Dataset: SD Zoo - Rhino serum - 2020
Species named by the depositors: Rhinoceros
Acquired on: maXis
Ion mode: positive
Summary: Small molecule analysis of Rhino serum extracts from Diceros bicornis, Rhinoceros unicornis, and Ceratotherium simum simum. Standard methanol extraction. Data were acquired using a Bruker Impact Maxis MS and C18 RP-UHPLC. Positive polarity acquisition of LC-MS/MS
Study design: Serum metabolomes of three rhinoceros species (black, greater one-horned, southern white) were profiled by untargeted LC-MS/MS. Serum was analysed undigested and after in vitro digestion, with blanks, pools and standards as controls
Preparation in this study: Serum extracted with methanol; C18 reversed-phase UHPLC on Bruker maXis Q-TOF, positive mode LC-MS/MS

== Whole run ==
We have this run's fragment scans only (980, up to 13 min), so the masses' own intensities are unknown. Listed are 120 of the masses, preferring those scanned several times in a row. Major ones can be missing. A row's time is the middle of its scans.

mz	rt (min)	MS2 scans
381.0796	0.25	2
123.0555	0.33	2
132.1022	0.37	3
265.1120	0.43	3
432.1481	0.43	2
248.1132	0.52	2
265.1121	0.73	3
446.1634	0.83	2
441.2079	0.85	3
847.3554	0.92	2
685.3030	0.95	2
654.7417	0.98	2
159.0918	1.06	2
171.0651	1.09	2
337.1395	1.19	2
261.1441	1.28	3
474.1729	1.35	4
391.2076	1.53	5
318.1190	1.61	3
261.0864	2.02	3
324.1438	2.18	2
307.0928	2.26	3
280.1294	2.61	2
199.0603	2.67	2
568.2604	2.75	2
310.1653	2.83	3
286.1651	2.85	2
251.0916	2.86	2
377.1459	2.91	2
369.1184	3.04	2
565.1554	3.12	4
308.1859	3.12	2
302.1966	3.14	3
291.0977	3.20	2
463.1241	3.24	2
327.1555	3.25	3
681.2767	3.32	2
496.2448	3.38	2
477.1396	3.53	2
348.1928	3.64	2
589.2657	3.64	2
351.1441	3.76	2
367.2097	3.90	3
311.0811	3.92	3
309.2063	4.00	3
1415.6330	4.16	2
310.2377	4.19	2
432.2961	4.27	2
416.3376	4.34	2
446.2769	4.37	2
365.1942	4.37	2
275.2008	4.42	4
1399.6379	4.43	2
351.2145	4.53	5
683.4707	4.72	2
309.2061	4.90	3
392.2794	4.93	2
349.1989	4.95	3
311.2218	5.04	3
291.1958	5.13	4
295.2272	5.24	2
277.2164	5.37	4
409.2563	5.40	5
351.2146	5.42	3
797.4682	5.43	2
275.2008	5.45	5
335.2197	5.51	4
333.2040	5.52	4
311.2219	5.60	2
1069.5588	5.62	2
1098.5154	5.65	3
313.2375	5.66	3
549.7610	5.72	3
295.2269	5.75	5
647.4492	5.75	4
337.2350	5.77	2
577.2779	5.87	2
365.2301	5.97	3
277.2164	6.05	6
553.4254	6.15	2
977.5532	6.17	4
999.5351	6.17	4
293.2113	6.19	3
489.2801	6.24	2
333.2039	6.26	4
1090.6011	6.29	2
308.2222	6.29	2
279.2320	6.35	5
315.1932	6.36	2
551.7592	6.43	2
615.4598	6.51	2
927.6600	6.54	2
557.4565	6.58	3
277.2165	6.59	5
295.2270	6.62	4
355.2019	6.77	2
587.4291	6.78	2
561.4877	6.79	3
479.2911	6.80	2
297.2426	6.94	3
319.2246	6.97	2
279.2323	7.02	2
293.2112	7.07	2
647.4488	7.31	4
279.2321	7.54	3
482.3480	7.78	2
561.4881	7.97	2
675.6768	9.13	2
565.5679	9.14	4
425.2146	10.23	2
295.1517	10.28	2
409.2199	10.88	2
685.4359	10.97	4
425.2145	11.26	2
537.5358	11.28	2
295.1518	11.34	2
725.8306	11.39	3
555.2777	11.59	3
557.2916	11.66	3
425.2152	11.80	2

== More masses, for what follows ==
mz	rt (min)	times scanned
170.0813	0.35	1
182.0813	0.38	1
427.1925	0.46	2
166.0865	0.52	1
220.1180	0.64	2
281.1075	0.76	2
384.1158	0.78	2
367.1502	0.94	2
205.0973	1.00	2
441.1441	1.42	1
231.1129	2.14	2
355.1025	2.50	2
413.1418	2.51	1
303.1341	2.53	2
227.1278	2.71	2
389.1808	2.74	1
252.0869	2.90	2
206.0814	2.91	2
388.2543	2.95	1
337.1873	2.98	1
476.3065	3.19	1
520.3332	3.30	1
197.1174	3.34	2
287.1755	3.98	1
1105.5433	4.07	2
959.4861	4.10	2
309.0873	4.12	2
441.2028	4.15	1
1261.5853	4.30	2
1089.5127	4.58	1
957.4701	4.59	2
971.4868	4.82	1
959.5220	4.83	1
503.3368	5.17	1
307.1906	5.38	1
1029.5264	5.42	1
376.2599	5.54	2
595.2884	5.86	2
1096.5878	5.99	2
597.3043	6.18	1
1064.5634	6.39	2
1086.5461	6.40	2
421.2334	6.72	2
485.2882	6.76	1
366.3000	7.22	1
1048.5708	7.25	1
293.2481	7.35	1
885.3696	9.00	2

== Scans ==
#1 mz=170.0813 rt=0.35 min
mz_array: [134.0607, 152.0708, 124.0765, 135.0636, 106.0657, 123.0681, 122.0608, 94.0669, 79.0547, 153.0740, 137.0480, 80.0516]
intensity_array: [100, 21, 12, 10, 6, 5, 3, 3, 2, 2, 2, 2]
[M+H]+ of pyridoxine (C8H11NO3); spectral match. Cc1ncc(CO)c(CO)c1O Regioisomers cannot be ruled out by MS2. Class: Organoheterocyclic compounds > Pyridines and derivatives.
Assigned peaks:
152.0708 = C8H10NO2+ (H2O lost)
134.0607 = C8H8NO+ (2 H2O lost)
124.0765 = C7H10NO+ (CH2O2 lost)
106.0657 = C7H8N+ (CH2O2 + H2O lost)
79.0547 = C6H7+ (C2H5NO3 lost)

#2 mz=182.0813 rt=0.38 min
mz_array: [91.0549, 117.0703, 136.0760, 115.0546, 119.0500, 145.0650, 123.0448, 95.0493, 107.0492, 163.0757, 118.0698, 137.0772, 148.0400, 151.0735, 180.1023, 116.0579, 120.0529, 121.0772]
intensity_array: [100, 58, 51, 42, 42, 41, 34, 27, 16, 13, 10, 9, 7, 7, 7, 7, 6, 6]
[M+H]+ of C9H11NO3; a weak lead is Tyrosine, NC(Cc1ccc(O)cc1)C(=O)O or something close to it.
Assigned peaks:
148.0400 = C8H6NO2+
136.0760 = C8H10NO+ (CH2O2 lost)
123.0448 = C7H7O2+ (C2H5NO lost)
119.0500 = C8H7O+ (CH5NO2 lost)
107.0492 = C7H7O+ (C2H5NO2 lost)
95.0493 = C6H7O+ (C3H5NO2 lost)
91.0549 = C7H7+ (C2H5NO3 lost)
Structure candidates for C9H11NO3 [M+H]+, most likely first:
Tyrosine, NC(Cc1ccc(O)cc1)C(=O)O (0.49)
none of these (0.51)

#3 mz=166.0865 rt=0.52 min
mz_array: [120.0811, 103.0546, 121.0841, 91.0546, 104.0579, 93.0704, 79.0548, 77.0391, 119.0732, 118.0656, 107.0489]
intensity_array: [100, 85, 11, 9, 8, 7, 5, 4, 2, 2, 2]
Neutral formula C9H11NO2 ([M+H]+); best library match Phenylalanine, SMILES NC(Cc1ccccc1)C(=O)O. Compound class: Organic acids and derivatives > Carboxylic acids and derivatives.
Assigned peaks:
120.0811 = C8H10N+ phenylalanine immonium
118.0656 = C8H8N+ (CH4O2 lost)
107.0489 = C7H7O+ (C2H5NO lost)
103.0546 = C8H7+ (CH5NO2 lost)
93.0704 = C7H9+ from *Cc1ccccc1
91.0546 = C7H7+ benzyl/tropylium
79.0548 = C6H7+ from *c1ccccc1

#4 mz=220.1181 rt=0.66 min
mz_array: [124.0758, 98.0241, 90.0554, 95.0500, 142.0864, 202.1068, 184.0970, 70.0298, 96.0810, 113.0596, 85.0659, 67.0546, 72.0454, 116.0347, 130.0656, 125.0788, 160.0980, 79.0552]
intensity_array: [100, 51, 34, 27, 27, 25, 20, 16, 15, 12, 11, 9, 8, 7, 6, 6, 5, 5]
[M+H]+ of C9H17NO5. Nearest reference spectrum pantothenic acid, OC(C(=O)NCCC(=O)O)C(C)(C)CO; the fit is partial, so an isomer is as likely. (Organic oxygen compounds / Organooxygen compounds).
Assigned peaks:
184.0970 = C9H14NO3+ (2 H2O lost)
160.0980 = C7H14NO3+ (C2H4O2 lost)
142.0864 = C7H12NO2+ (C2H6O3 lost)
124.0758 = C7H10NO+
116.0347 = C4H6NO3+
113.0596 = C6H9O2+
98.0241 = C4H4NO2+
96.0810 = C6H10N+
95.0500 = C6H7O+
90.0554 = C3H8NO2+
85.0659 = C5H9O+
72.0454 = C3H6NO+
70.0298 = C3H4NO+
67.0546 = C5H7+

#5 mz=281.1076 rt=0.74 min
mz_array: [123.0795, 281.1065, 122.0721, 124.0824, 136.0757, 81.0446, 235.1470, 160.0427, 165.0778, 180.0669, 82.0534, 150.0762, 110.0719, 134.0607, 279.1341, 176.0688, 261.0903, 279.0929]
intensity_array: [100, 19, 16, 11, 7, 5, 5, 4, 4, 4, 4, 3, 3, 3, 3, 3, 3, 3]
[M+H]+ of C12H16N4O2S; best candidate, uncertain: Cc1ncc(Cn2c(C)c(CCO)sc2=O)c(N)n1.
Assigned peaks:
281.1065 = precursor
165.0778 = C7H9N4O+
160.0427 = C6H10NO2S+
136.0757 = C8H10NO+
123.0795 = C6H9N3+•
122.0721 = C6H8N3+
81.0446 = C4H5N2+
Structure candidates for C12H16N4O2S [M+H]+, most likely first:
Cc1ncc(Cn2c(C)c(CCO)sc2=O)c(N)n1 (0.61)
none of these (0.39)

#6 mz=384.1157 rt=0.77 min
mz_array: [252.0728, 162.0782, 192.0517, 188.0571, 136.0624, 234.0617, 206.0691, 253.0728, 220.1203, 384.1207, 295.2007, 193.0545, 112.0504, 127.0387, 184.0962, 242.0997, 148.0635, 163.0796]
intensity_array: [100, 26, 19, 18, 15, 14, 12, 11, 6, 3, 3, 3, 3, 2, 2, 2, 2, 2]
[M+H]+, C14H17N5O8, O=C(O)CC(Nc1ncnc2c1ncn2C1OC(CO)C(O)C1O)C(=O)O, S-N6-succinyladenosine [level 2] Stereochemistry is not determined. (Nucleosides, nucleotides, and analogues > Purine nucleosides).
Assigned peaks:
384.1207 = precursor
253.0728 = C13H9N4O2+
234.0617 = C8H12NO7+
206.0691 = C10H10N2O3+•
188.0571 = C8H6N5O+
162.0782 = C7H8N5+
136.0624 = C5H6N5+ protonated adenine

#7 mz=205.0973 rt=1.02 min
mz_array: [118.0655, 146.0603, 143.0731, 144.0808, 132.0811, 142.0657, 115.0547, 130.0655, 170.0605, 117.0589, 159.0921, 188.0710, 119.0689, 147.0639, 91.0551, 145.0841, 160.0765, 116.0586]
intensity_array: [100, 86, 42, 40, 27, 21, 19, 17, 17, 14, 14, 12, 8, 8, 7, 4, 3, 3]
Neutral formula C11H12N2O2 ([M+H]+); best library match Tryptophan, SMILES NC(Cc1c[nH]c2ccccc12)C(=O)O. (Indoles and derivatives).
Assigned peaks:
188.0710 = C11H10NO2+ (NH3 lost)
170.0605 = C11H8NO+ (H2O + NH3 lost)
159.0921 = C10H11N2+ tryptophan immonium
146.0603 = C9H8NO+ (C2H5NO lost)
144.0808 = C10H10N+ (CH3NO2 lost)
143.0731 = C10H9N+•
142.0657 = C10H8N+ (CH5NO2 lost)
132.0811 = C9H10N+ from *Cc1c[nH]c2ccccc12
130.0655 = C9H8N+ indolylmethyl (quinolinium)
118.0655 = C8H8N+ from *c1c[nH]c2ccccc12
115.0547 = C9H7+ (C2H6N2O2 lost)
91.0551 = C7H7+

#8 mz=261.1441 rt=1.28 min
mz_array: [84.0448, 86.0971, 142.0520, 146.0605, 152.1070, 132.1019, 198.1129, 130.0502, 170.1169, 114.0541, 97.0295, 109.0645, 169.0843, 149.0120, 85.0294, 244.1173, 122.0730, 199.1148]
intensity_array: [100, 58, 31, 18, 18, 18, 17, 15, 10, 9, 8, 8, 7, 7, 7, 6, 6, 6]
[M+H]+ of C11H20N2O5; probably gamma-Glutamylleucine, CC(C)CC(NC(=O)CCC(N)C(=O)O)C(=O)O or a near isomer. Class: Carboxylic acids and derivatives.
Assigned peaks:
198.1129 = C10H16NO3+ (CH5NO2 lost)
152.1070 = C9H14NO+
146.0605 = C9H8NO+
142.0520 = C9H6N2+•
132.1019 = C6H14NO2+
130.0502 = C5H8NO3+
109.0645 = C7H9O+
97.0295 = C5H5O2+
86.0971 = C5H12N+
85.0294 = C4H5O2+
84.0448 = C4H6NO+
Structure candidates for C11H20N2O5 [M+H]+, most likely first:
gamma-Glutamylleucine, CC(C)CC(NC(=O)CCC(N)C(=O)O)C(=O)O (0.46)
gamma-Glu-Ile, CCC(C)C(NC(=O)CCC(N)C(=O)O)C(=O)O (0.05)
CC(C)CC(NC(CCC(N)=O)C(=O)O)C(=O)O (0.04)
Glu-Leu, CC(C)CC(NC(=O)C(N)CCC(=O)O)C(=O)O (0.03)
none of these (0.42)

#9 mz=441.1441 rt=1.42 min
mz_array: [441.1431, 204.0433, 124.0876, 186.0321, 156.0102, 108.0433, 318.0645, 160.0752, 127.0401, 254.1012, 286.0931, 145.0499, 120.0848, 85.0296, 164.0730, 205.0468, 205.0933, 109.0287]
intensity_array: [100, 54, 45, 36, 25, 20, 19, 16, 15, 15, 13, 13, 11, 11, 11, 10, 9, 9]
[M+H]+ of C18H24N4O7S, probably Cc1cc(C)nc(NS(=O)(=O)c2ccc(NC3OC(CO)C(O)C(O)C3O)cc2)n1. Class: Benzene and substituted derivatives.
Assigned peaks:
441.1431 = precursor
318.0645 = C12H16NO7S+ from *S(=O)(=O)c1ccc(NC2OC(CO)C(O)C(O)C2O)cc1
286.0931 = C12H16NO7+
254.1012 = C16H16NS+
205.0933 = C6H13N4O4+
160.0752 = C8H8N4+•
145.0499 = C6H9O4+
127.0401 = C6H7O3+
124.0876 = C6H10N3+ from *Nc1nc(C)cc(C)n1
120.0848 = C5H14NS+
109.0287 = C6H5O2+
108.0433 = C4H4N4+•
85.0296 = C4H5O2+
Structure candidates for C18H24N4O7S [M+H]+, most likely first:
Cc1cc(C)nc(NS(=O)(=O)c2ccc(NC3OC(CO)C(O)C(O)C3O)cc2)n1 (0.71)
none of these (0.29)

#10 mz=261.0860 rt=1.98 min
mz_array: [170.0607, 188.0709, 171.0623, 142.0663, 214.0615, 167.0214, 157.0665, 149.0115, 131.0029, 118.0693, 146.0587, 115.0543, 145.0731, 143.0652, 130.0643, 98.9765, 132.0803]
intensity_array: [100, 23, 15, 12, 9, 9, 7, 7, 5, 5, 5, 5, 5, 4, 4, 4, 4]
[M+H]+ of C13H12N2O4; best candidate, uncertain: O=C(O)C1Cc2c([nH]c3ccccc23)C(C(=O)O)N1.
Assigned peaks:
188.0709 = C11H10NO2+ (C2H3NO2 lost)
170.0607 = C11H8NO+ (C2H5NO3 lost)
142.0663 = C10H8N+
115.0543 = C9H7+
Structure candidates for C13H12N2O4 [M+H]+, most likely first:
O=C(O)C1Cc2c([nH]c3ccccc23)C(C(=O)O)N1 (0.57)
none of these (0.43)

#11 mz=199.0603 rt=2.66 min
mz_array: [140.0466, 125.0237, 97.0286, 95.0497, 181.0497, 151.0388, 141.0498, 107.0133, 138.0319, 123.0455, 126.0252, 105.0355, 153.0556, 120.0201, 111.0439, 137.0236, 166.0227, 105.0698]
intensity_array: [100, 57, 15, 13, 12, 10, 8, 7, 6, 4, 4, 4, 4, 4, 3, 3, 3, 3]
[M+H]+ of C9H10O5, probably Syringic acid, COc1cc(C(=O)O)cc(OC)c1O. Class: Benzene and substituted derivatives.
Assigned peaks:
181.0497 = C9H9O4+ (H2O lost)
151.0388 = C8H7O3+ (CH4O2 lost)
140.0466 = C7H8O3+•
125.0237 = C6H5O3+ (C3H6O2 lost)
97.0286 = C5H5O2+
95.0497 = C6H7O+
Structure candidates for C9H10O5 [M+H]+, most likely first:
Syringic acid, COc1cc(C(=O)O)cc(OC)c1O (0.72)
none of these (0.28)

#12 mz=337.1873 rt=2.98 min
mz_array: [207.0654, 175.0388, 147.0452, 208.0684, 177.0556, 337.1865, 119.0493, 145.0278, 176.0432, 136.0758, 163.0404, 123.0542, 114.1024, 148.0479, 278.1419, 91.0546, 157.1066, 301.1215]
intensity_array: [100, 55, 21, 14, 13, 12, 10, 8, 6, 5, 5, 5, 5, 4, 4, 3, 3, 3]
[M+H]+ of C16H24N4O4; best candidate, uncertain: Sinapoylagmatine, COc1cc(C=CC(=O)NCCCCN=C(N)N)cc(OC)c1O. Class: Cinnamic acids and derivatives.
Assigned peaks:
337.1865 = precursor
207.0654 = C11H11O4+
177.0556 = C10H9O3+
175.0388 = C10H7O3+
163.0404 = C9H7O3+
147.0452 = C9H7O2+
136.0758 = C8H10NO+
119.0493 = C8H7O+
114.1024 = C5H12N3+
Structure candidates for C16H24N4O4 [M+H]+, most likely first:
Sinapoylagmatine, COc1cc(C=CC(=O)NCCCCN=C(N)N)cc(OC)c1O (0.64)
none of these (0.36)

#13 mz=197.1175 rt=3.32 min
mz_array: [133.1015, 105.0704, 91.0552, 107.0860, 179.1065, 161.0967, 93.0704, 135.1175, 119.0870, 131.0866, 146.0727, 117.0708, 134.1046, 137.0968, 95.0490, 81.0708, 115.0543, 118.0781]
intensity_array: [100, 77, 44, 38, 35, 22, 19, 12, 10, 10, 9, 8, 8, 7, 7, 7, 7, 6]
Level 2: Loliolide | C11H16O3 | [M+H]+ | CC1(C)CC(O)CC2(C)OC(=O)C=C12. Class: Organoheterocyclic compounds / Benzofurans.
Assigned peaks:
179.1065 = C11H15O2+ (H2O lost)
161.0967 = C11H13O+ (2 H2O lost)
137.0968 = C9H13O+ (C2H4O2 lost)
135.1175 = C10H15+ (CH2O3 lost)
133.1015 = C10H13+ (CH2O2 + H2O lost)
131.0866 = C10H11+
117.0708 = C9H9+
115.0543 = C9H7+
107.0860 = C8H11+ (C3H6O3 lost)
105.0704 = C8H9+ (C3H8O3 lost)
95.0490 = C6H7O+
93.0704 = C7H9+
91.0552 = C7H7+
81.0708 = C6H9+

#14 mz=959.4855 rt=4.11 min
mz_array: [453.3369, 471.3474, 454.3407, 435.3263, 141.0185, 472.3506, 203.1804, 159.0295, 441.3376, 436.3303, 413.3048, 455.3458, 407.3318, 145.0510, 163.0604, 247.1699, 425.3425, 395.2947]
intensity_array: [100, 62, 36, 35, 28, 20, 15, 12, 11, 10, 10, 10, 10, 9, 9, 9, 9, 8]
[M+H]+ of C47H74O20; a weak lead is CC1(C)CCC2(C(=O)OC3OC(CO)C(O)C(O)C3O)CCC3(C)C(=CCC4C5(C)CC(O)C(OC6OC(C(=O)O)C(O)C(OC7OCC(O)C(O)C7O)C6O)C(C)(CO)C5CCC43C)C2C1 or something close to it.
Assigned peaks:
471.3474 = C30H47O4+
453.3369 = C30H45O3+
441.3376 = C29H45O3+
435.3263 = C30H43O2+
425.3425 = C29H45O2+
407.3318 = C29H43O+
395.2947 = C27H39O2+
247.1699 = C16H23O2+
203.1804 = C15H23+
163.0604 = C6H11O5+
159.0295 = C6H7O5+
141.0185 = C6H5O4+
Structure candidates for C47H74O20 [M+H]+, most likely first:
CC1(C)CCC2(C(=O)OC3OC(CO)C(O)C(O)C3O)CCC3(C)C(=CCC4C5(C)CC(O)C(OC6OC(C(=O)O)C(O)C(OC7OCC(O)C(O)C7O)C6O)C(C)(CO)C5CCC43C)C2C1 (0.10)
none of these (0.90)

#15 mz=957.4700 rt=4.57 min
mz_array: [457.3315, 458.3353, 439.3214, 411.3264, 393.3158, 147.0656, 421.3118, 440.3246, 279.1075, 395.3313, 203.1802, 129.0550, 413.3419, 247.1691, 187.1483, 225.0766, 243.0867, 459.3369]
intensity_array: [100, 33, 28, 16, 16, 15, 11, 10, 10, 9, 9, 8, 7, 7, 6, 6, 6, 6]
[M+H]+ of C47H72O20; a weak lead is CC1OC(OC2C(OC(=O)C34CCC(C)(C)CC3C3=CCC5C6(C)CC(O)C(OC7OC(C(=O)O)C(O)C(O)C7O)C(C)(C(=O)O)C6CCC5(C)C3(C)CC4)OCC(O)C2O)C(O)C(O)C1O or something close to it. Class: Prenol lipids.
Assigned peaks:
457.3315 = C29H45O4+
439.3214 = C29H43O3+
421.3118 = C29H41O2+
413.3419 = C28H45O2+
411.3264 = C28H43O2+
395.3313 = C28H43O+
393.3158 = C28H41O+
279.1075 = C11H19O8+
247.1691 = C16H23O2+
243.0867 = C11H15O6+
225.0766 = C11H13O5+
203.1802 = C15H23+
187.1483 = C14H19+
147.0656 = C6H11O4+
129.0550 = C6H9O3+
Structure candidates for C47H72O20 [M+H]+, most likely first:
CC1OC(OC2C(OC(=O)C34CCC(C)(C)CC3C3=CCC5C6(C)CC(O)C(OC7OC(C(=O)O)C(O)C(O)C7O)C(C)(C(=O)O)C6CCC5(C)C3(C)CC4)OCC(O)C2O)C(O)C(O)C1O (0.41)
Celosin H, CC1(C)CCC2(C(=O)OC3OC(CO)C(O)C(O)C3O)CCC3(C)C(=CCC4C5(C)CC(O)C(OC6OC(C(=O)O)C(O)C(OC7OCC(O)C(O)C7O)C6O)C(C)(C=O)C5CCC43C)C2C1 (0.03)
CC1OC(OC(=O)C23CCC(C)(C)CC2C2=CCC4C5(C)CC(O)C(OC6OC(C(=O)O)C(O)C(O)C6O)C(C)(C(=O)O)C5CCC4(C)C2(C)CC3)C(OC2OCC(O)C(O)C2O)C(O)C1O (in silico) (0.03)
none of these (0.53)

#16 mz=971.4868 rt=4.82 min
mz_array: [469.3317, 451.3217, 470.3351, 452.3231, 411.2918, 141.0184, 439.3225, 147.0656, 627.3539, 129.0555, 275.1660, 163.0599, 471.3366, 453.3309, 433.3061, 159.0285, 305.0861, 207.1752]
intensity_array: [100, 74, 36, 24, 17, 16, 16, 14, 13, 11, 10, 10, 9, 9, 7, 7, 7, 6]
[M+H]+ of C48H74O20; a weak lead is CC1OC(OC2C(OC3C(OC4CCC5(C)C(CCC6(C)C5CC=C5C7CC(C)(C(=O)O)CC(=O)C7(C)CCC56C)C4(C)CO)OC(C(=O)O)C(O)C3O)OC(CO)C(O)C2O)C(O)C(O)C1O or something close to it. Class: Prenol lipids.
Assigned peaks:
627.3539 = C36H51O9+
469.3317 = C30H45O4+
451.3217 = C30H43O3+
439.3225 = C29H43O3+
411.2918 = C27H39O3+
275.1660 = C17H23O3+
207.1752 = C14H23O+
163.0599 = C6H11O5+
159.0285 = C6H7O5+
147.0656 = C6H11O4+
141.0184 = C6H5O4+
129.0555 = C6H9O3+

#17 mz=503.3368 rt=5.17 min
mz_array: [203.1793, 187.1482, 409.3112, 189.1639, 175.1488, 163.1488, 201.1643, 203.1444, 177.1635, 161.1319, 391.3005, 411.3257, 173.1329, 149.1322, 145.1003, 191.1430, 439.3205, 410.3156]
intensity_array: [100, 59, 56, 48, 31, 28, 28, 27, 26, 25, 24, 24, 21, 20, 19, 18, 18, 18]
[M+H]+ of C30H46O6; probably Medicagenic acid, CC1(C)CCC2(C(=O)O)CCC3(C)C(=CCC4C5(C)CC(O)C(O)C(C)(C(=O)O)C5CCC43C)C2C1 or a near isomer. Class: Prenol lipids.
Assigned peaks:
409.3112 = C28H41O2+ (C2H6O4 lost)
391.3005 = C28H39O+
203.1793 = C15H23+
203.1444 = C14H19O+
201.1643 = C15H21+
191.1430 = C13H19O+
189.1639 = C14H21+
187.1482 = C14H19+
177.1635 = C13H21+
175.1488 = C13H19+
173.1329 = C13H17+
163.1488 = C12H19+
149.1322 = C11H17+
Structure candidates for C30H46O6 [M+H]+, most likely first:
Medicagenic acid, CC1(C)CCC2(C(=O)O)CCC3(C)C(=CCC4C5(C)CC(O)C(O)C(C)(C(=O)O)C5CCC43C)C2C1 (0.34)
none of these (0.66)

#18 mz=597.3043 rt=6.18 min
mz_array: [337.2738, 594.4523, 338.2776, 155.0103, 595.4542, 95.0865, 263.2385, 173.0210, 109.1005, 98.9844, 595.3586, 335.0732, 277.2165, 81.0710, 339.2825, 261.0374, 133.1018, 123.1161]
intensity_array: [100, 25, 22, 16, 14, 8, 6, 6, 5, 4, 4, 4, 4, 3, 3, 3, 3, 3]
Tentatively the lipid LPI 18:2 (C27H49O12P, [M+H]+).
Assigned peaks:
337.2738 = C21H37O3+
277.2165 = C18H29O2+
263.2385 = C18H31O+
173.0210 = C3H10O6P+
155.0103 = C3H8O5P+
98.9844 = H4O4P+
95.0865 = C7H11+

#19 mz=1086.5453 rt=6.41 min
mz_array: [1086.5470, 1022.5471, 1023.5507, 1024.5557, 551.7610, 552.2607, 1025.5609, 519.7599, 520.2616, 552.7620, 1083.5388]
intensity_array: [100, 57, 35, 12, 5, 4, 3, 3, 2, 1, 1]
[M+Na]+ of C57H77N9O9S; a weak lead is CCC(C)C1NC(=O)C(Cc2c[nH]c3ccccc23)NC(=O)C(Cc2ccccc2)NC(=O)C(Cc2ccccc2)NC(=O)C2CCCN2C(=O)C(CC(C)C)NC(=O)C(CC(C)C)NC(=O)C(CC[S+](C)[O-])NC1=O or something close to it. Class: Carboxylic acids and derivatives.
Assigned peaks:
1086.5470 = precursor
1022.5471 = C56H76N7O9S+ (CHN2Na lost)
Structure candidates for C57H77N9O9S [M+Na]+, most likely first:
CCC(C)C1NC(=O)C(Cc2c[nH]c3ccccc23)NC(=O)C(Cc2ccccc2)NC(=O)C(Cc2ccccc2)NC(=O)C2CCCN2C(=O)C(CC(C)C)NC(=O)C(CC(C)C)NC(=O)C(CC[S+](C)[O-])NC1=O (0.17)
Cyclolinopeptide D, CCC(C)C1NC(=O)C(Cc2c[nH]c3ccccc23)NC(=O)C(Cc2ccccc2)NC(=O)C(Cc2ccccc2)NC(=O)C2CCCN2C(=O)C(C(C)CC)NC(=O)C(C(C)CC)NC(=O)C(CC[S+](C)[O-])NC1=O (0.05)
none of these (0.78)

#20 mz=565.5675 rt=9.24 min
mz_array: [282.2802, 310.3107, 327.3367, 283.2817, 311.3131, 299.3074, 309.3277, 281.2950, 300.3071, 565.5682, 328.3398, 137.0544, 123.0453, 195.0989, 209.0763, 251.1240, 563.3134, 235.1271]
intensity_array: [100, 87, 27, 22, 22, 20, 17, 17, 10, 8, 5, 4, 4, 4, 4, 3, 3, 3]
[M+H]+ of C36H72N2O2; probably N-[2-(hexadecanoylamino)ethyl]octadecanamide, CCCCCCCCCCCCCCCCCC(=O)NCCNC(=O)CCCCCCCCCCCCCCC or a near isomer.
Assigned peaks:
565.5682 = precursor
310.3107 = C20H40NO+
309.3277 = C20H41N2+
299.3074 = C18H39N2O+
282.2802 = C18H36NO+

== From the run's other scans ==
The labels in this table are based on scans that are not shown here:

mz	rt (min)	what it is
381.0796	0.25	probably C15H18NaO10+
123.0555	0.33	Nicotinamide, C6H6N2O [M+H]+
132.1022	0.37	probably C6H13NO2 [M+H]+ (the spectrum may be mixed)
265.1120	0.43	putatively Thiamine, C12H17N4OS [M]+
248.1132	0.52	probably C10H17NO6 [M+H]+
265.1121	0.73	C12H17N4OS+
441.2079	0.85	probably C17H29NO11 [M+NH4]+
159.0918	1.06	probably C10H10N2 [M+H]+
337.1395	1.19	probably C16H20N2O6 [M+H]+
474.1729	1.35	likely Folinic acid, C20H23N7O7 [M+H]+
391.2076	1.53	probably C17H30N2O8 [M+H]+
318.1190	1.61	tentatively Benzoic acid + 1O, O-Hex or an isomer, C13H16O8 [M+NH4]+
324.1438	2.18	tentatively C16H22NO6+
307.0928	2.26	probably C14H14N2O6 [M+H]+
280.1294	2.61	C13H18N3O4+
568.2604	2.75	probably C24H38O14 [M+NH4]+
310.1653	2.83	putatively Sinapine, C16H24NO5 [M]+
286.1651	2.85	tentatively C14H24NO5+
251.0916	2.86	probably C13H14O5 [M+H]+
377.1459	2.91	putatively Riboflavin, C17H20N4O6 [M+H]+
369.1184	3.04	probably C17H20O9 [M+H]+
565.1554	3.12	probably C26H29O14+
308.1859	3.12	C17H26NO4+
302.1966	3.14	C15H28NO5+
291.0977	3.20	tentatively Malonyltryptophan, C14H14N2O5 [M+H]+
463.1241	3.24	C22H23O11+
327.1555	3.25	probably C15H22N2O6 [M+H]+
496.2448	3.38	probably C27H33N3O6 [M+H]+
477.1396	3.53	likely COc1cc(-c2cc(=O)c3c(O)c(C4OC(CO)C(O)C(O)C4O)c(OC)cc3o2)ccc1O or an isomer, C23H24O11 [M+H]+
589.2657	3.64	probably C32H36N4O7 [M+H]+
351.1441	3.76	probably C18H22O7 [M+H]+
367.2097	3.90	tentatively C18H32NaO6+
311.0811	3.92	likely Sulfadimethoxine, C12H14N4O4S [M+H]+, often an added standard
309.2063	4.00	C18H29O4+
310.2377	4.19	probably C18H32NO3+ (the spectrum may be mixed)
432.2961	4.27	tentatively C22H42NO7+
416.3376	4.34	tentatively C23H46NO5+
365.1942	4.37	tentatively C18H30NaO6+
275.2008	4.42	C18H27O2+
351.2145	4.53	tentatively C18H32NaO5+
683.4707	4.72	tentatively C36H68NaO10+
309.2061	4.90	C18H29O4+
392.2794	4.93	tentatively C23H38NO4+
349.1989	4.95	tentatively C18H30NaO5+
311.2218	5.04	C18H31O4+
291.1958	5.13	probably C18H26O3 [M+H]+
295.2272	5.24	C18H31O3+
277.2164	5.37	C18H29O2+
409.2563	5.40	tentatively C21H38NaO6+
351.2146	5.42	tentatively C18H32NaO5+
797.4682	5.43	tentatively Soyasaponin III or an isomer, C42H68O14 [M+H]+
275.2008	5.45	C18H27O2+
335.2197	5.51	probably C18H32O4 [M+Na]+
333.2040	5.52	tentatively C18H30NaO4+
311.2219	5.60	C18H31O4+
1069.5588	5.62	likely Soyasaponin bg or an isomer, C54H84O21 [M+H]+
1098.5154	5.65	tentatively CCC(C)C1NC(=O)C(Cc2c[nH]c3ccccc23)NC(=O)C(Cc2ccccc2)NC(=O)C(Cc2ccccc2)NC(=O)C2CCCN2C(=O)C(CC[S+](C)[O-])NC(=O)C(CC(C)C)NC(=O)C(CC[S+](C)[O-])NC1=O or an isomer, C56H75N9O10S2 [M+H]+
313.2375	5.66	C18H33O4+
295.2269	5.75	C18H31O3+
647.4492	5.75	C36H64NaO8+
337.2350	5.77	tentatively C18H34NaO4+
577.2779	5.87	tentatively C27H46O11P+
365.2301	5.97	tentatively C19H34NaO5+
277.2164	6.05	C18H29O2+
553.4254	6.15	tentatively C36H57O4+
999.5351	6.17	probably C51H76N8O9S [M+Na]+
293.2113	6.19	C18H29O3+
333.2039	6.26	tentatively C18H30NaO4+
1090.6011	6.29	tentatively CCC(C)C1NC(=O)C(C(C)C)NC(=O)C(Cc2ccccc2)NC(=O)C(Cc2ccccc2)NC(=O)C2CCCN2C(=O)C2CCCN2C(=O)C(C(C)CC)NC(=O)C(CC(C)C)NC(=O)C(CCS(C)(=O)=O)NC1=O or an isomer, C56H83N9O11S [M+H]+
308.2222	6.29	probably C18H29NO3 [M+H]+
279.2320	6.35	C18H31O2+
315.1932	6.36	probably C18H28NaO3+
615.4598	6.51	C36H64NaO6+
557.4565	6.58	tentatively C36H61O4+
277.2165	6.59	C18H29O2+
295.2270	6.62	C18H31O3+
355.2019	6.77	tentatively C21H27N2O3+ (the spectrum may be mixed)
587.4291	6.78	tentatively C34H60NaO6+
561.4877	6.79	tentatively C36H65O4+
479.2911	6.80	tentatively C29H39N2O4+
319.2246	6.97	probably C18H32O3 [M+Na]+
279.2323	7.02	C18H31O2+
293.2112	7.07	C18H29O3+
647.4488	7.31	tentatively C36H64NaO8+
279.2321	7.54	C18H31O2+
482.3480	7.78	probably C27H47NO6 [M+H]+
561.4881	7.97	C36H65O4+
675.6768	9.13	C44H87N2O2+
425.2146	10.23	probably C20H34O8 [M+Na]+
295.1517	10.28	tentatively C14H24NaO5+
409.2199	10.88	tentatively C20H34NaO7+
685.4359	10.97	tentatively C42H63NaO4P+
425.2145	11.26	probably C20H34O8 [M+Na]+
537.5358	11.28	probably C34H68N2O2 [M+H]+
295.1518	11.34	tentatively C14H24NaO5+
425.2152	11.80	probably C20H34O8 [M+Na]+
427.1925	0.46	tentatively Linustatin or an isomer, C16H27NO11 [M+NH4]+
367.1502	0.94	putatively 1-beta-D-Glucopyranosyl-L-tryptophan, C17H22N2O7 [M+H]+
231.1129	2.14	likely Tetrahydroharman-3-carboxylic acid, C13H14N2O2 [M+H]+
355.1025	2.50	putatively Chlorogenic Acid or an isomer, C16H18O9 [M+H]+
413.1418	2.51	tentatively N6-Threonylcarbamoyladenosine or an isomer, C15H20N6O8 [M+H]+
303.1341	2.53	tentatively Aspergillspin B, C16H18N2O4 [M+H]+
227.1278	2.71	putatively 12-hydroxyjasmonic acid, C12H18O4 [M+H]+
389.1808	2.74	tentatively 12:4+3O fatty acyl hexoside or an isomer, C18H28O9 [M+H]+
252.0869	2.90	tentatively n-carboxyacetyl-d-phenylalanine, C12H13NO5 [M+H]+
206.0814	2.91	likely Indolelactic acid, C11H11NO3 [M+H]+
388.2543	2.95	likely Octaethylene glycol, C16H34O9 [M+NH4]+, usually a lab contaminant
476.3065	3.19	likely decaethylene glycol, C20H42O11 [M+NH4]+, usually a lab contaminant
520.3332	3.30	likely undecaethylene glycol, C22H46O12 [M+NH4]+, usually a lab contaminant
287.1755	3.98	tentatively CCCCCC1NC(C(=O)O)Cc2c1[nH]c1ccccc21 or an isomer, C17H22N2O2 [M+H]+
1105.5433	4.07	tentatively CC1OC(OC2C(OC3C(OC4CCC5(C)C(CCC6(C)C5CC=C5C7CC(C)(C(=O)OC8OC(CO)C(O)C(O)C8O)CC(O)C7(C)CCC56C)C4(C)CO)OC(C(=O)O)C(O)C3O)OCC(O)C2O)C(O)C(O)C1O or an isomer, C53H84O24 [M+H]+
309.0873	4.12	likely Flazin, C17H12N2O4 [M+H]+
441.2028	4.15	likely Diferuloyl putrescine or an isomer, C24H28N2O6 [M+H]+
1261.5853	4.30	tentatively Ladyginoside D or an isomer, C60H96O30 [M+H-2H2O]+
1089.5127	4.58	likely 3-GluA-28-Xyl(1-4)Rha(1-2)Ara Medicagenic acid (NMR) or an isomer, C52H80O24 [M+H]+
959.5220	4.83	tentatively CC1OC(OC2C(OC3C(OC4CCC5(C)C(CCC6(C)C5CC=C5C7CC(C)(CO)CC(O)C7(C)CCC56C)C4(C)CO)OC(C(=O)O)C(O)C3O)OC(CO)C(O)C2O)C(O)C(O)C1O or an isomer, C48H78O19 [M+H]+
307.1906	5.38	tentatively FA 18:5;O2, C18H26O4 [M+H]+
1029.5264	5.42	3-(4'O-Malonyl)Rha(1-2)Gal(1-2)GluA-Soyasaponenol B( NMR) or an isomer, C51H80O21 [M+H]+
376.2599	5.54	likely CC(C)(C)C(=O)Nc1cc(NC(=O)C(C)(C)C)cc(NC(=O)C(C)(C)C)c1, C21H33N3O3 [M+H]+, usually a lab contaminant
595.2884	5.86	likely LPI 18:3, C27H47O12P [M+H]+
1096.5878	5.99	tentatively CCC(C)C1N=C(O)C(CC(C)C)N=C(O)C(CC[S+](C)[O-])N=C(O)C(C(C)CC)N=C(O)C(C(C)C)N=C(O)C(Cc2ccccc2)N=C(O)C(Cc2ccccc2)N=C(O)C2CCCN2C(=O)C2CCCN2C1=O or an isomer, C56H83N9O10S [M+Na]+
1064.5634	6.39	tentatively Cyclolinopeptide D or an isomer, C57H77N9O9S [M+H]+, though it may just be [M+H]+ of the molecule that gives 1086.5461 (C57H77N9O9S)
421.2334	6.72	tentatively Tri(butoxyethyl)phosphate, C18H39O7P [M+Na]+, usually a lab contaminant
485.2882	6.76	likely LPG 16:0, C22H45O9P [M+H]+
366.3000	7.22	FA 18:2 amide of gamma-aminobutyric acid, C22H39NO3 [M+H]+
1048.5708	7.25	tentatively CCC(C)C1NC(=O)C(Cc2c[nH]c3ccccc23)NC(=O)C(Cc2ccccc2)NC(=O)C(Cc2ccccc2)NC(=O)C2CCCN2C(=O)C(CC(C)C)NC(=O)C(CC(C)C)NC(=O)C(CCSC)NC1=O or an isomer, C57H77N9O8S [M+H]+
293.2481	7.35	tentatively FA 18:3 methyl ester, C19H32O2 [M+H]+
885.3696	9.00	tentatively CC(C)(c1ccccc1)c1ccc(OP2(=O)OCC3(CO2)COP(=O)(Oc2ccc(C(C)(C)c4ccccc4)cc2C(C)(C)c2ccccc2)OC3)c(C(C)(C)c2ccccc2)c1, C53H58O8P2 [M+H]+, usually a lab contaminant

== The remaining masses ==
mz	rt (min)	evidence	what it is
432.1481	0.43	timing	probably [M+Na]+ of the molecule that gives 427.1925 (tentatively Linustatin or an isomer)
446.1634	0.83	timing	probably [M+Na]+ of the molecule that gives 441.2079 (C17H29NO11)
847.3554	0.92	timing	probably [2M+H]+ of the molecule that gives 441.2079 (C17H29NO11)
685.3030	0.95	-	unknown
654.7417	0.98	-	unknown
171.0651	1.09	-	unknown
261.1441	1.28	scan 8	likely gamma-Glutamylleucine or an isomer, C11H20N2O5 [M+H]+
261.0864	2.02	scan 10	tentatively O=C(O)C1Cc2c([nH]c3ccccc23)C(C(=O)O)N1, C13H12N2O4 [M+H]+
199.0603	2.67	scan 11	likely Syringic acid, C9H10O5 [M+H]+
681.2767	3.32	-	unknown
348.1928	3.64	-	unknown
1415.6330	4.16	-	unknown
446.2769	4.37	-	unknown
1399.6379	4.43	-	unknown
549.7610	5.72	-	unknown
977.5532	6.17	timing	probably [M+H]+ of the molecule that gives 999.5351 (C51H76N8O9S)
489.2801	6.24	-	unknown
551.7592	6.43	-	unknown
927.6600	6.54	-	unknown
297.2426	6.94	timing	probably [M+H]+ of the molecule that gives 319.2246 (C18H32O3)
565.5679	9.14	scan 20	likely N-[2-(hexadecanoylamino)ethyl]octadecanamide or an isomer, C36H72N2O2 [M+H]+, usually a lab contaminant
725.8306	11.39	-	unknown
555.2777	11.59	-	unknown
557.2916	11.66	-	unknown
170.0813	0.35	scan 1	putatively pyridoxine, C8H11NO3 [M+H]+
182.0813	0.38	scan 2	tentatively Tyrosine or an isomer, C9H11NO3 [M+H]+
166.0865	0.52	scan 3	putatively Phenylalanine, C9H11NO2 [M+H]+
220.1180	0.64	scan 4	tentatively pantothenic acid or an isomer, C9H17NO5 [M+H]+
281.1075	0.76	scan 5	tentatively Cc1ncc(Cn2c(C)c(CCO)sc2=O)c(N)n1, C12H16N4O2S [M+H]+
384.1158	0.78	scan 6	putatively S-N6-succinyladenosine, C14H17N5O8 [M+H]+
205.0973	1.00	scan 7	putatively Tryptophan, C11H12N2O2 [M+H]+
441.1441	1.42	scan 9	likely Cc1cc(C)nc(NS(=O)(=O)c2ccc(NC3OC(CO)C(O)C(O)C3O)cc2)n1, C18H24N4O7S [M+H]+
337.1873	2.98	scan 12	tentatively Sinapoylagmatine, C16H24N4O4 [M+H]+
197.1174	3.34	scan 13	putatively Loliolide, C11H16O3 [M+H]+
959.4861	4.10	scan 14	tentatively CC1(C)CCC2(C(=O)OC3OC(CO)C(O)C(O)C3O)CCC3(C)C(=CCC4C5(C)CC(O)C(OC6OC(C(=O)O)C(O)C(OC7OCC(O)C(O)C7O)C6O)C(C)(CO)C5CCC43C)C2C1 or an isomer, C47H74O20 [M+H]+
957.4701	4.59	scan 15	tentatively CC1OC(OC2C(OC(=O)C34CCC(C)(C)CC3C3=CCC5C6(C)CC(O)C(OC7OC(C(=O)O)C(O)C(O)C7O)C(C)(C(=O)O)C6CCC5(C)C3(C)CC4)OCC(O)C2O)C(O)C(O)C1O or an isomer, C47H72O20 [M+H]+
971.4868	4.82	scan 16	tentatively CC1OC(OC2C(OC3C(OC4CCC5(C)C(CCC6(C)C5CC=C5C7CC(C)(C(=O)O)CC(=O)C7(C)CCC56C)C4(C)CO)OC(C(=O)O)C(O)C3O)OC(CO)C(O)C2O)C(O)C(O)C1O or an isomer, C48H74O20 [M+H]+
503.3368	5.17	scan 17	likely Medicagenic acid or an isomer, C30H46O6 [M+H]+
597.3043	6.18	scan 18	tentatively LPI 18:2, C27H49O12P [M+H]+
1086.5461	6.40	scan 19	tentatively CCC(C)C1NC(=O)C(Cc2c[nH]c3ccccc23)NC(=O)C(Cc2ccccc2)NC(=O)C(Cc2ccccc2)NC(=O)C2CCCN2C(=O)C(CC(C)C)NC(=O)C(CC(C)C)NC(=O)C(CC[S+](C)[O-])NC1=O or an isomer, C57H77N9O9S [M+Na]+

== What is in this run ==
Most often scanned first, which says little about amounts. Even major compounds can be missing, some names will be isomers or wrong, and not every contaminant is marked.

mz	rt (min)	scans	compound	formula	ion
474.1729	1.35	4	likely Folinic acid	C20H23N7O7	[M+H]+
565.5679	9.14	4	likely N-[2-(hexadecanoylamino)ethyl]octadecanamide or an isomer, usually a lab contaminant	C36H72N2O2	[M+H]+
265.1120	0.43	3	putatively Thiamine	C12H17N4OS	[M]+
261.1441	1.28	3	likely gamma-Glutamylleucine or an isomer	C11H20N2O5	[M+H]+
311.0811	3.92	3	likely Sulfadimethoxine, often an added standard	C12H14N4O4S	[M+H]+
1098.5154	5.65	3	tentatively CCC(C)C1NC(=O)C(Cc2c[nH]c3ccccc23)NC(=O)C(Cc2ccccc2)NC(=O)C(Cc2ccccc2)NC(=O)C2CCCN2C(=O)C(CC[S+](C)[O-])NC(=O)C(CC(C)C)NC(=O)C(CC[S+](C)[O-])NC1=O or an isomer	C56H75N9O10S2	[M+H]+
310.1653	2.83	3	putatively Sinapine	C16H24NO5	[M]+
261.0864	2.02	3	tentatively O=C(O)C1Cc2c([nH]c3ccccc23)C(C(=O)O)N1	C13H12N2O4	[M+H]+
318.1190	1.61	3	tentatively Benzoic acid + 1O, O-Hex or an isomer	C13H16O8	[M+NH4]+
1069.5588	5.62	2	likely Soyasaponin bg or an isomer	C54H84O21	[M+H]+
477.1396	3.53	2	likely COc1cc(-c2cc(=O)c3c(O)c(C4OC(CO)C(O)C(O)C4O)c(OC)cc3o2)ccc1O or an isomer	C23H24O11	[M+H]+
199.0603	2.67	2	likely Syringic acid	C9H10O5	[M+H]+
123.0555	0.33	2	Nicotinamide	C6H6N2O	[M+H]+
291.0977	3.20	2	tentatively Malonyltryptophan	C14H14N2O5	[M+H]+
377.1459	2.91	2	putatively Riboflavin	C17H20N4O6	[M+H]+
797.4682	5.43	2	tentatively Soyasaponin III or an isomer	C42H68O14	[M+H]+
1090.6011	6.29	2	tentatively CCC(C)C1NC(=O)C(C(C)C)NC(=O)C(Cc2ccccc2)NC(=O)C(Cc2ccccc2)NC(=O)C2CCCN2C(=O)C2CCCN2C(=O)C(C(C)CC)NC(=O)C(CC(C)C)NC(=O)C(CCS(C)(=O)=O)NC1=O or an isomer	C56H83N9O11S	[M+H]+
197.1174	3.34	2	putatively Loliolide	C11H16O3	[M+H]+
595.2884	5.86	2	likely LPI 18:3	C27H47O12P	[M+H]+
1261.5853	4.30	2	tentatively Ladyginoside D or an isomer	C60H96O30	[M+H-2H2O]+
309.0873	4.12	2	likely Flazin	C17H12N2O4	[M+H]+
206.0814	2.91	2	likely Indolelactic acid	C11H11NO3	[M+H]+
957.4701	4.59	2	tentatively CC1OC(OC2C(OC(=O)C34CCC(C)(C)CC3C3=CCC5C6(C)CC(O)C(OC7OC(C(=O)O)C(O)C(O)C7O)C(C)(C(=O)O)C6CCC5(C)C3(C)CC4)OCC(O)C2O)C(O)C(O)C1O or an isomer	C47H72O20	[M+H]+
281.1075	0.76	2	tentatively Cc1ncc(Cn2c(C)c(CCO)sc2=O)c(N)n1	C12H16N4O2S	[M+H]+
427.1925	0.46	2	tentatively Linustatin or an isomer	C16H27NO11	[M+NH4]+
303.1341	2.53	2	tentatively Aspergillspin B	C16H18N2O4	[M+H]+
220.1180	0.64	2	tentatively pantothenic acid or an isomer	C9H17NO5	[M+H]+
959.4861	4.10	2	tentatively CC1(C)CCC2(C(=O)OC3OC(CO)C(O)C(O)C3O)CCC3(C)C(=CCC4C5(C)CC(O)C(OC6OC(C(=O)O)C(O)C(OC7OCC(O)C(O)C7O)C6O)C(C)(CO)C5CCC43C)C2C1 or an isomer	C47H74O20	[M+H]+
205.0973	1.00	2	putatively Tryptophan	C11H12N2O2	[M+H]+
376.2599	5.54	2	likely CC(C)(C)C(=O)Nc1cc(NC(=O)C(C)(C)C)cc(NC(=O)C(C)(C)C)c1, usually a lab contaminant	C21H33N3O3	[M+H]+
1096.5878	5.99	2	tentatively CCC(C)C1N=C(O)C(CC(C)C)N=C(O)C(CC[S+](C)[O-])N=C(O)C(C(C)CC)N=C(O)C(C(C)C)N=C(O)C(Cc2ccccc2)N=C(O)C(Cc2ccccc2)N=C(O)C2CCCN2C(=O)C2CCCN2C1=O or an isomer	C56H83N9O10S	[M+Na]+
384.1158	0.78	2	putatively S-N6-succinyladenosine	C14H17N5O8	[M+H]+
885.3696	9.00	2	tentatively CC(C)(c1ccccc1)c1ccc(OP2(=O)OCC3(CO2)COP(=O)(Oc2ccc(C(C)(C)c4ccccc4)cc2C(C)(C)c2ccccc2)OC3)c(C(C)(C)c2ccccc2)c1, usually a lab contaminant	C53H58O8P2	[M+H]+
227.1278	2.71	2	putatively 12-hydroxyjasmonic acid	C12H18O4	[M+H]+
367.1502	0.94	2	putatively 1-beta-D-Glucopyranosyl-L-tryptophan	C17H22N2O7	[M+H]+
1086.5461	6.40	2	tentatively CCC(C)C1NC(=O)C(Cc2c[nH]c3ccccc23)NC(=O)C(Cc2ccccc2)NC(=O)C(Cc2ccccc2)NC(=O)C2CCCN2C(=O)C(CC(C)C)NC(=O)C(CC(C)C)NC(=O)C(CC[S+](C)[O-])NC1=O or an isomer	C57H77N9O9S	[M+Na]+
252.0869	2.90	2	tentatively n-carboxyacetyl-d-phenylalanine	C12H13NO5	[M+H]+
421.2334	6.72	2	tentatively Tri(butoxyethyl)phosphate, usually a lab contaminant	C18H39O7P	[M+Na]+
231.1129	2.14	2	likely Tetrahydroharman-3-carboxylic acid	C13H14N2O2	[M+H]+
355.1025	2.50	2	putatively Chlorogenic Acid or an isomer	C16H18O9	[M+H]+
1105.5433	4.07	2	tentatively CC1OC(OC2C(OC3C(OC4CCC5(C)C(CCC6(C)C5CC=C5C7CC(C)(C(=O)OC8OC(CO)C(O)C(O)C8O)CC(O)C7(C)CCC56C)C4(C)CO)OC(C(=O)O)C(O)C3O)OCC(O)C2O)C(O)C(O)C1O or an isomer	C53H84O24	[M+H]+
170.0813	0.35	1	putatively pyridoxine	C8H11NO3	[M+H]+
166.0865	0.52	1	putatively Phenylalanine	C9H11NO2	[M+H]+
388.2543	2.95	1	likely Octaethylene glycol, usually a lab contaminant	C16H34O9	[M+NH4]+
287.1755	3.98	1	tentatively CCCCCC1NC(C(=O)O)Cc2c1[nH]c1ccccc21 or an isomer	C17H22N2O2	[M+H]+
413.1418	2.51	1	tentatively N6-Threonylcarbamoyladenosine or an isomer	C15H20N6O8	[M+H]+
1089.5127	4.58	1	likely 3-GluA-28-Xyl(1-4)Rha(1-2)Ara Medicagenic acid (NMR) or an isomer	C52H80O24	[M+H]+
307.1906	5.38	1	tentatively FA 18:5;O2	C18H26O4	[M+H]+
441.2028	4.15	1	likely Diferuloyl putrescine or an isomer	C24H28N2O6	[M+H]+
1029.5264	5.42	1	3-(4'O-Malonyl)Rha(1-2)Gal(1-2)GluA-Soyasaponenol B( NMR) or an isomer	C51H80O21	[M+H]+
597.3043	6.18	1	tentatively LPI 18:2	C27H49O12P	[M+H]+
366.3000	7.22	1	FA 18:2 amide of gamma-aminobutyric acid	C22H39NO3	[M+H]+
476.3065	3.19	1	likely decaethylene glycol, usually a lab contaminant	C20H42O11	[M+NH4]+
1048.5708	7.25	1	tentatively CCC(C)C1NC(=O)C(Cc2c[nH]c3ccccc23)NC(=O)C(Cc2ccccc2)NC(=O)C(Cc2ccccc2)NC(=O)C2CCCN2C(=O)C(CC(C)C)NC(=O)C(CC(C)C)NC(=O)C(CCSC)NC1=O or an isomer	C57H77N9O8S	[M+H]+
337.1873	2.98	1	tentatively Sinapoylagmatine	C16H24N4O4	[M+H]+
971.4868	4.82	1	tentatively CC1OC(OC2C(OC3C(OC4CCC5(C)C(CCC6(C)C5CC=C5C7CC(C)(C(=O)O)CC(=O)C7(C)CCC56C)C4(C)CO)OC(C(=O)O)C(O)C3O)OC(CO)C(O)C2O)C(O)C(O)C1O or an isomer	C48H74O20	[M+H]+
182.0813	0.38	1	tentatively Tyrosine or an isomer	C9H11NO3	[M+H]+
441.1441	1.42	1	likely Cc1cc(C)nc(NS(=O)(=O)c2ccc(NC3OC(CO)C(O)C(O)C3O)cc2)n1	C18H24N4O7S	[M+H]+
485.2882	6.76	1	likely LPG 16:0	C22H45O9P	[M+H]+
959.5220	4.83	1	tentatively CC1OC(OC2C(OC3C(OC4CCC5(C)C(CCC6(C)C5CC=C5C7CC(C)(CO)CC(O)C7(C)CCC56C)C4(C)CO)OC(C(=O)O)C(O)C3O)OC(CO)C(O)C2O)C(O)C(O)C1O or an isomer	C48H78O19	[M+H]+
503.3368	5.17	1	likely Medicagenic acid or an isomer	C30H46O6	[M+H]+
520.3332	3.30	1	likely undecaethylene glycol, usually a lab contaminant	C22H46O12	[M+NH4]+
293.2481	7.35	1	tentatively FA 18:3 methyl ester	C19H32O2	[M+H]+
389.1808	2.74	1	tentatively 12:4+3O fatty acyl hexoside or an isomer	C18H28O9	[M+H]+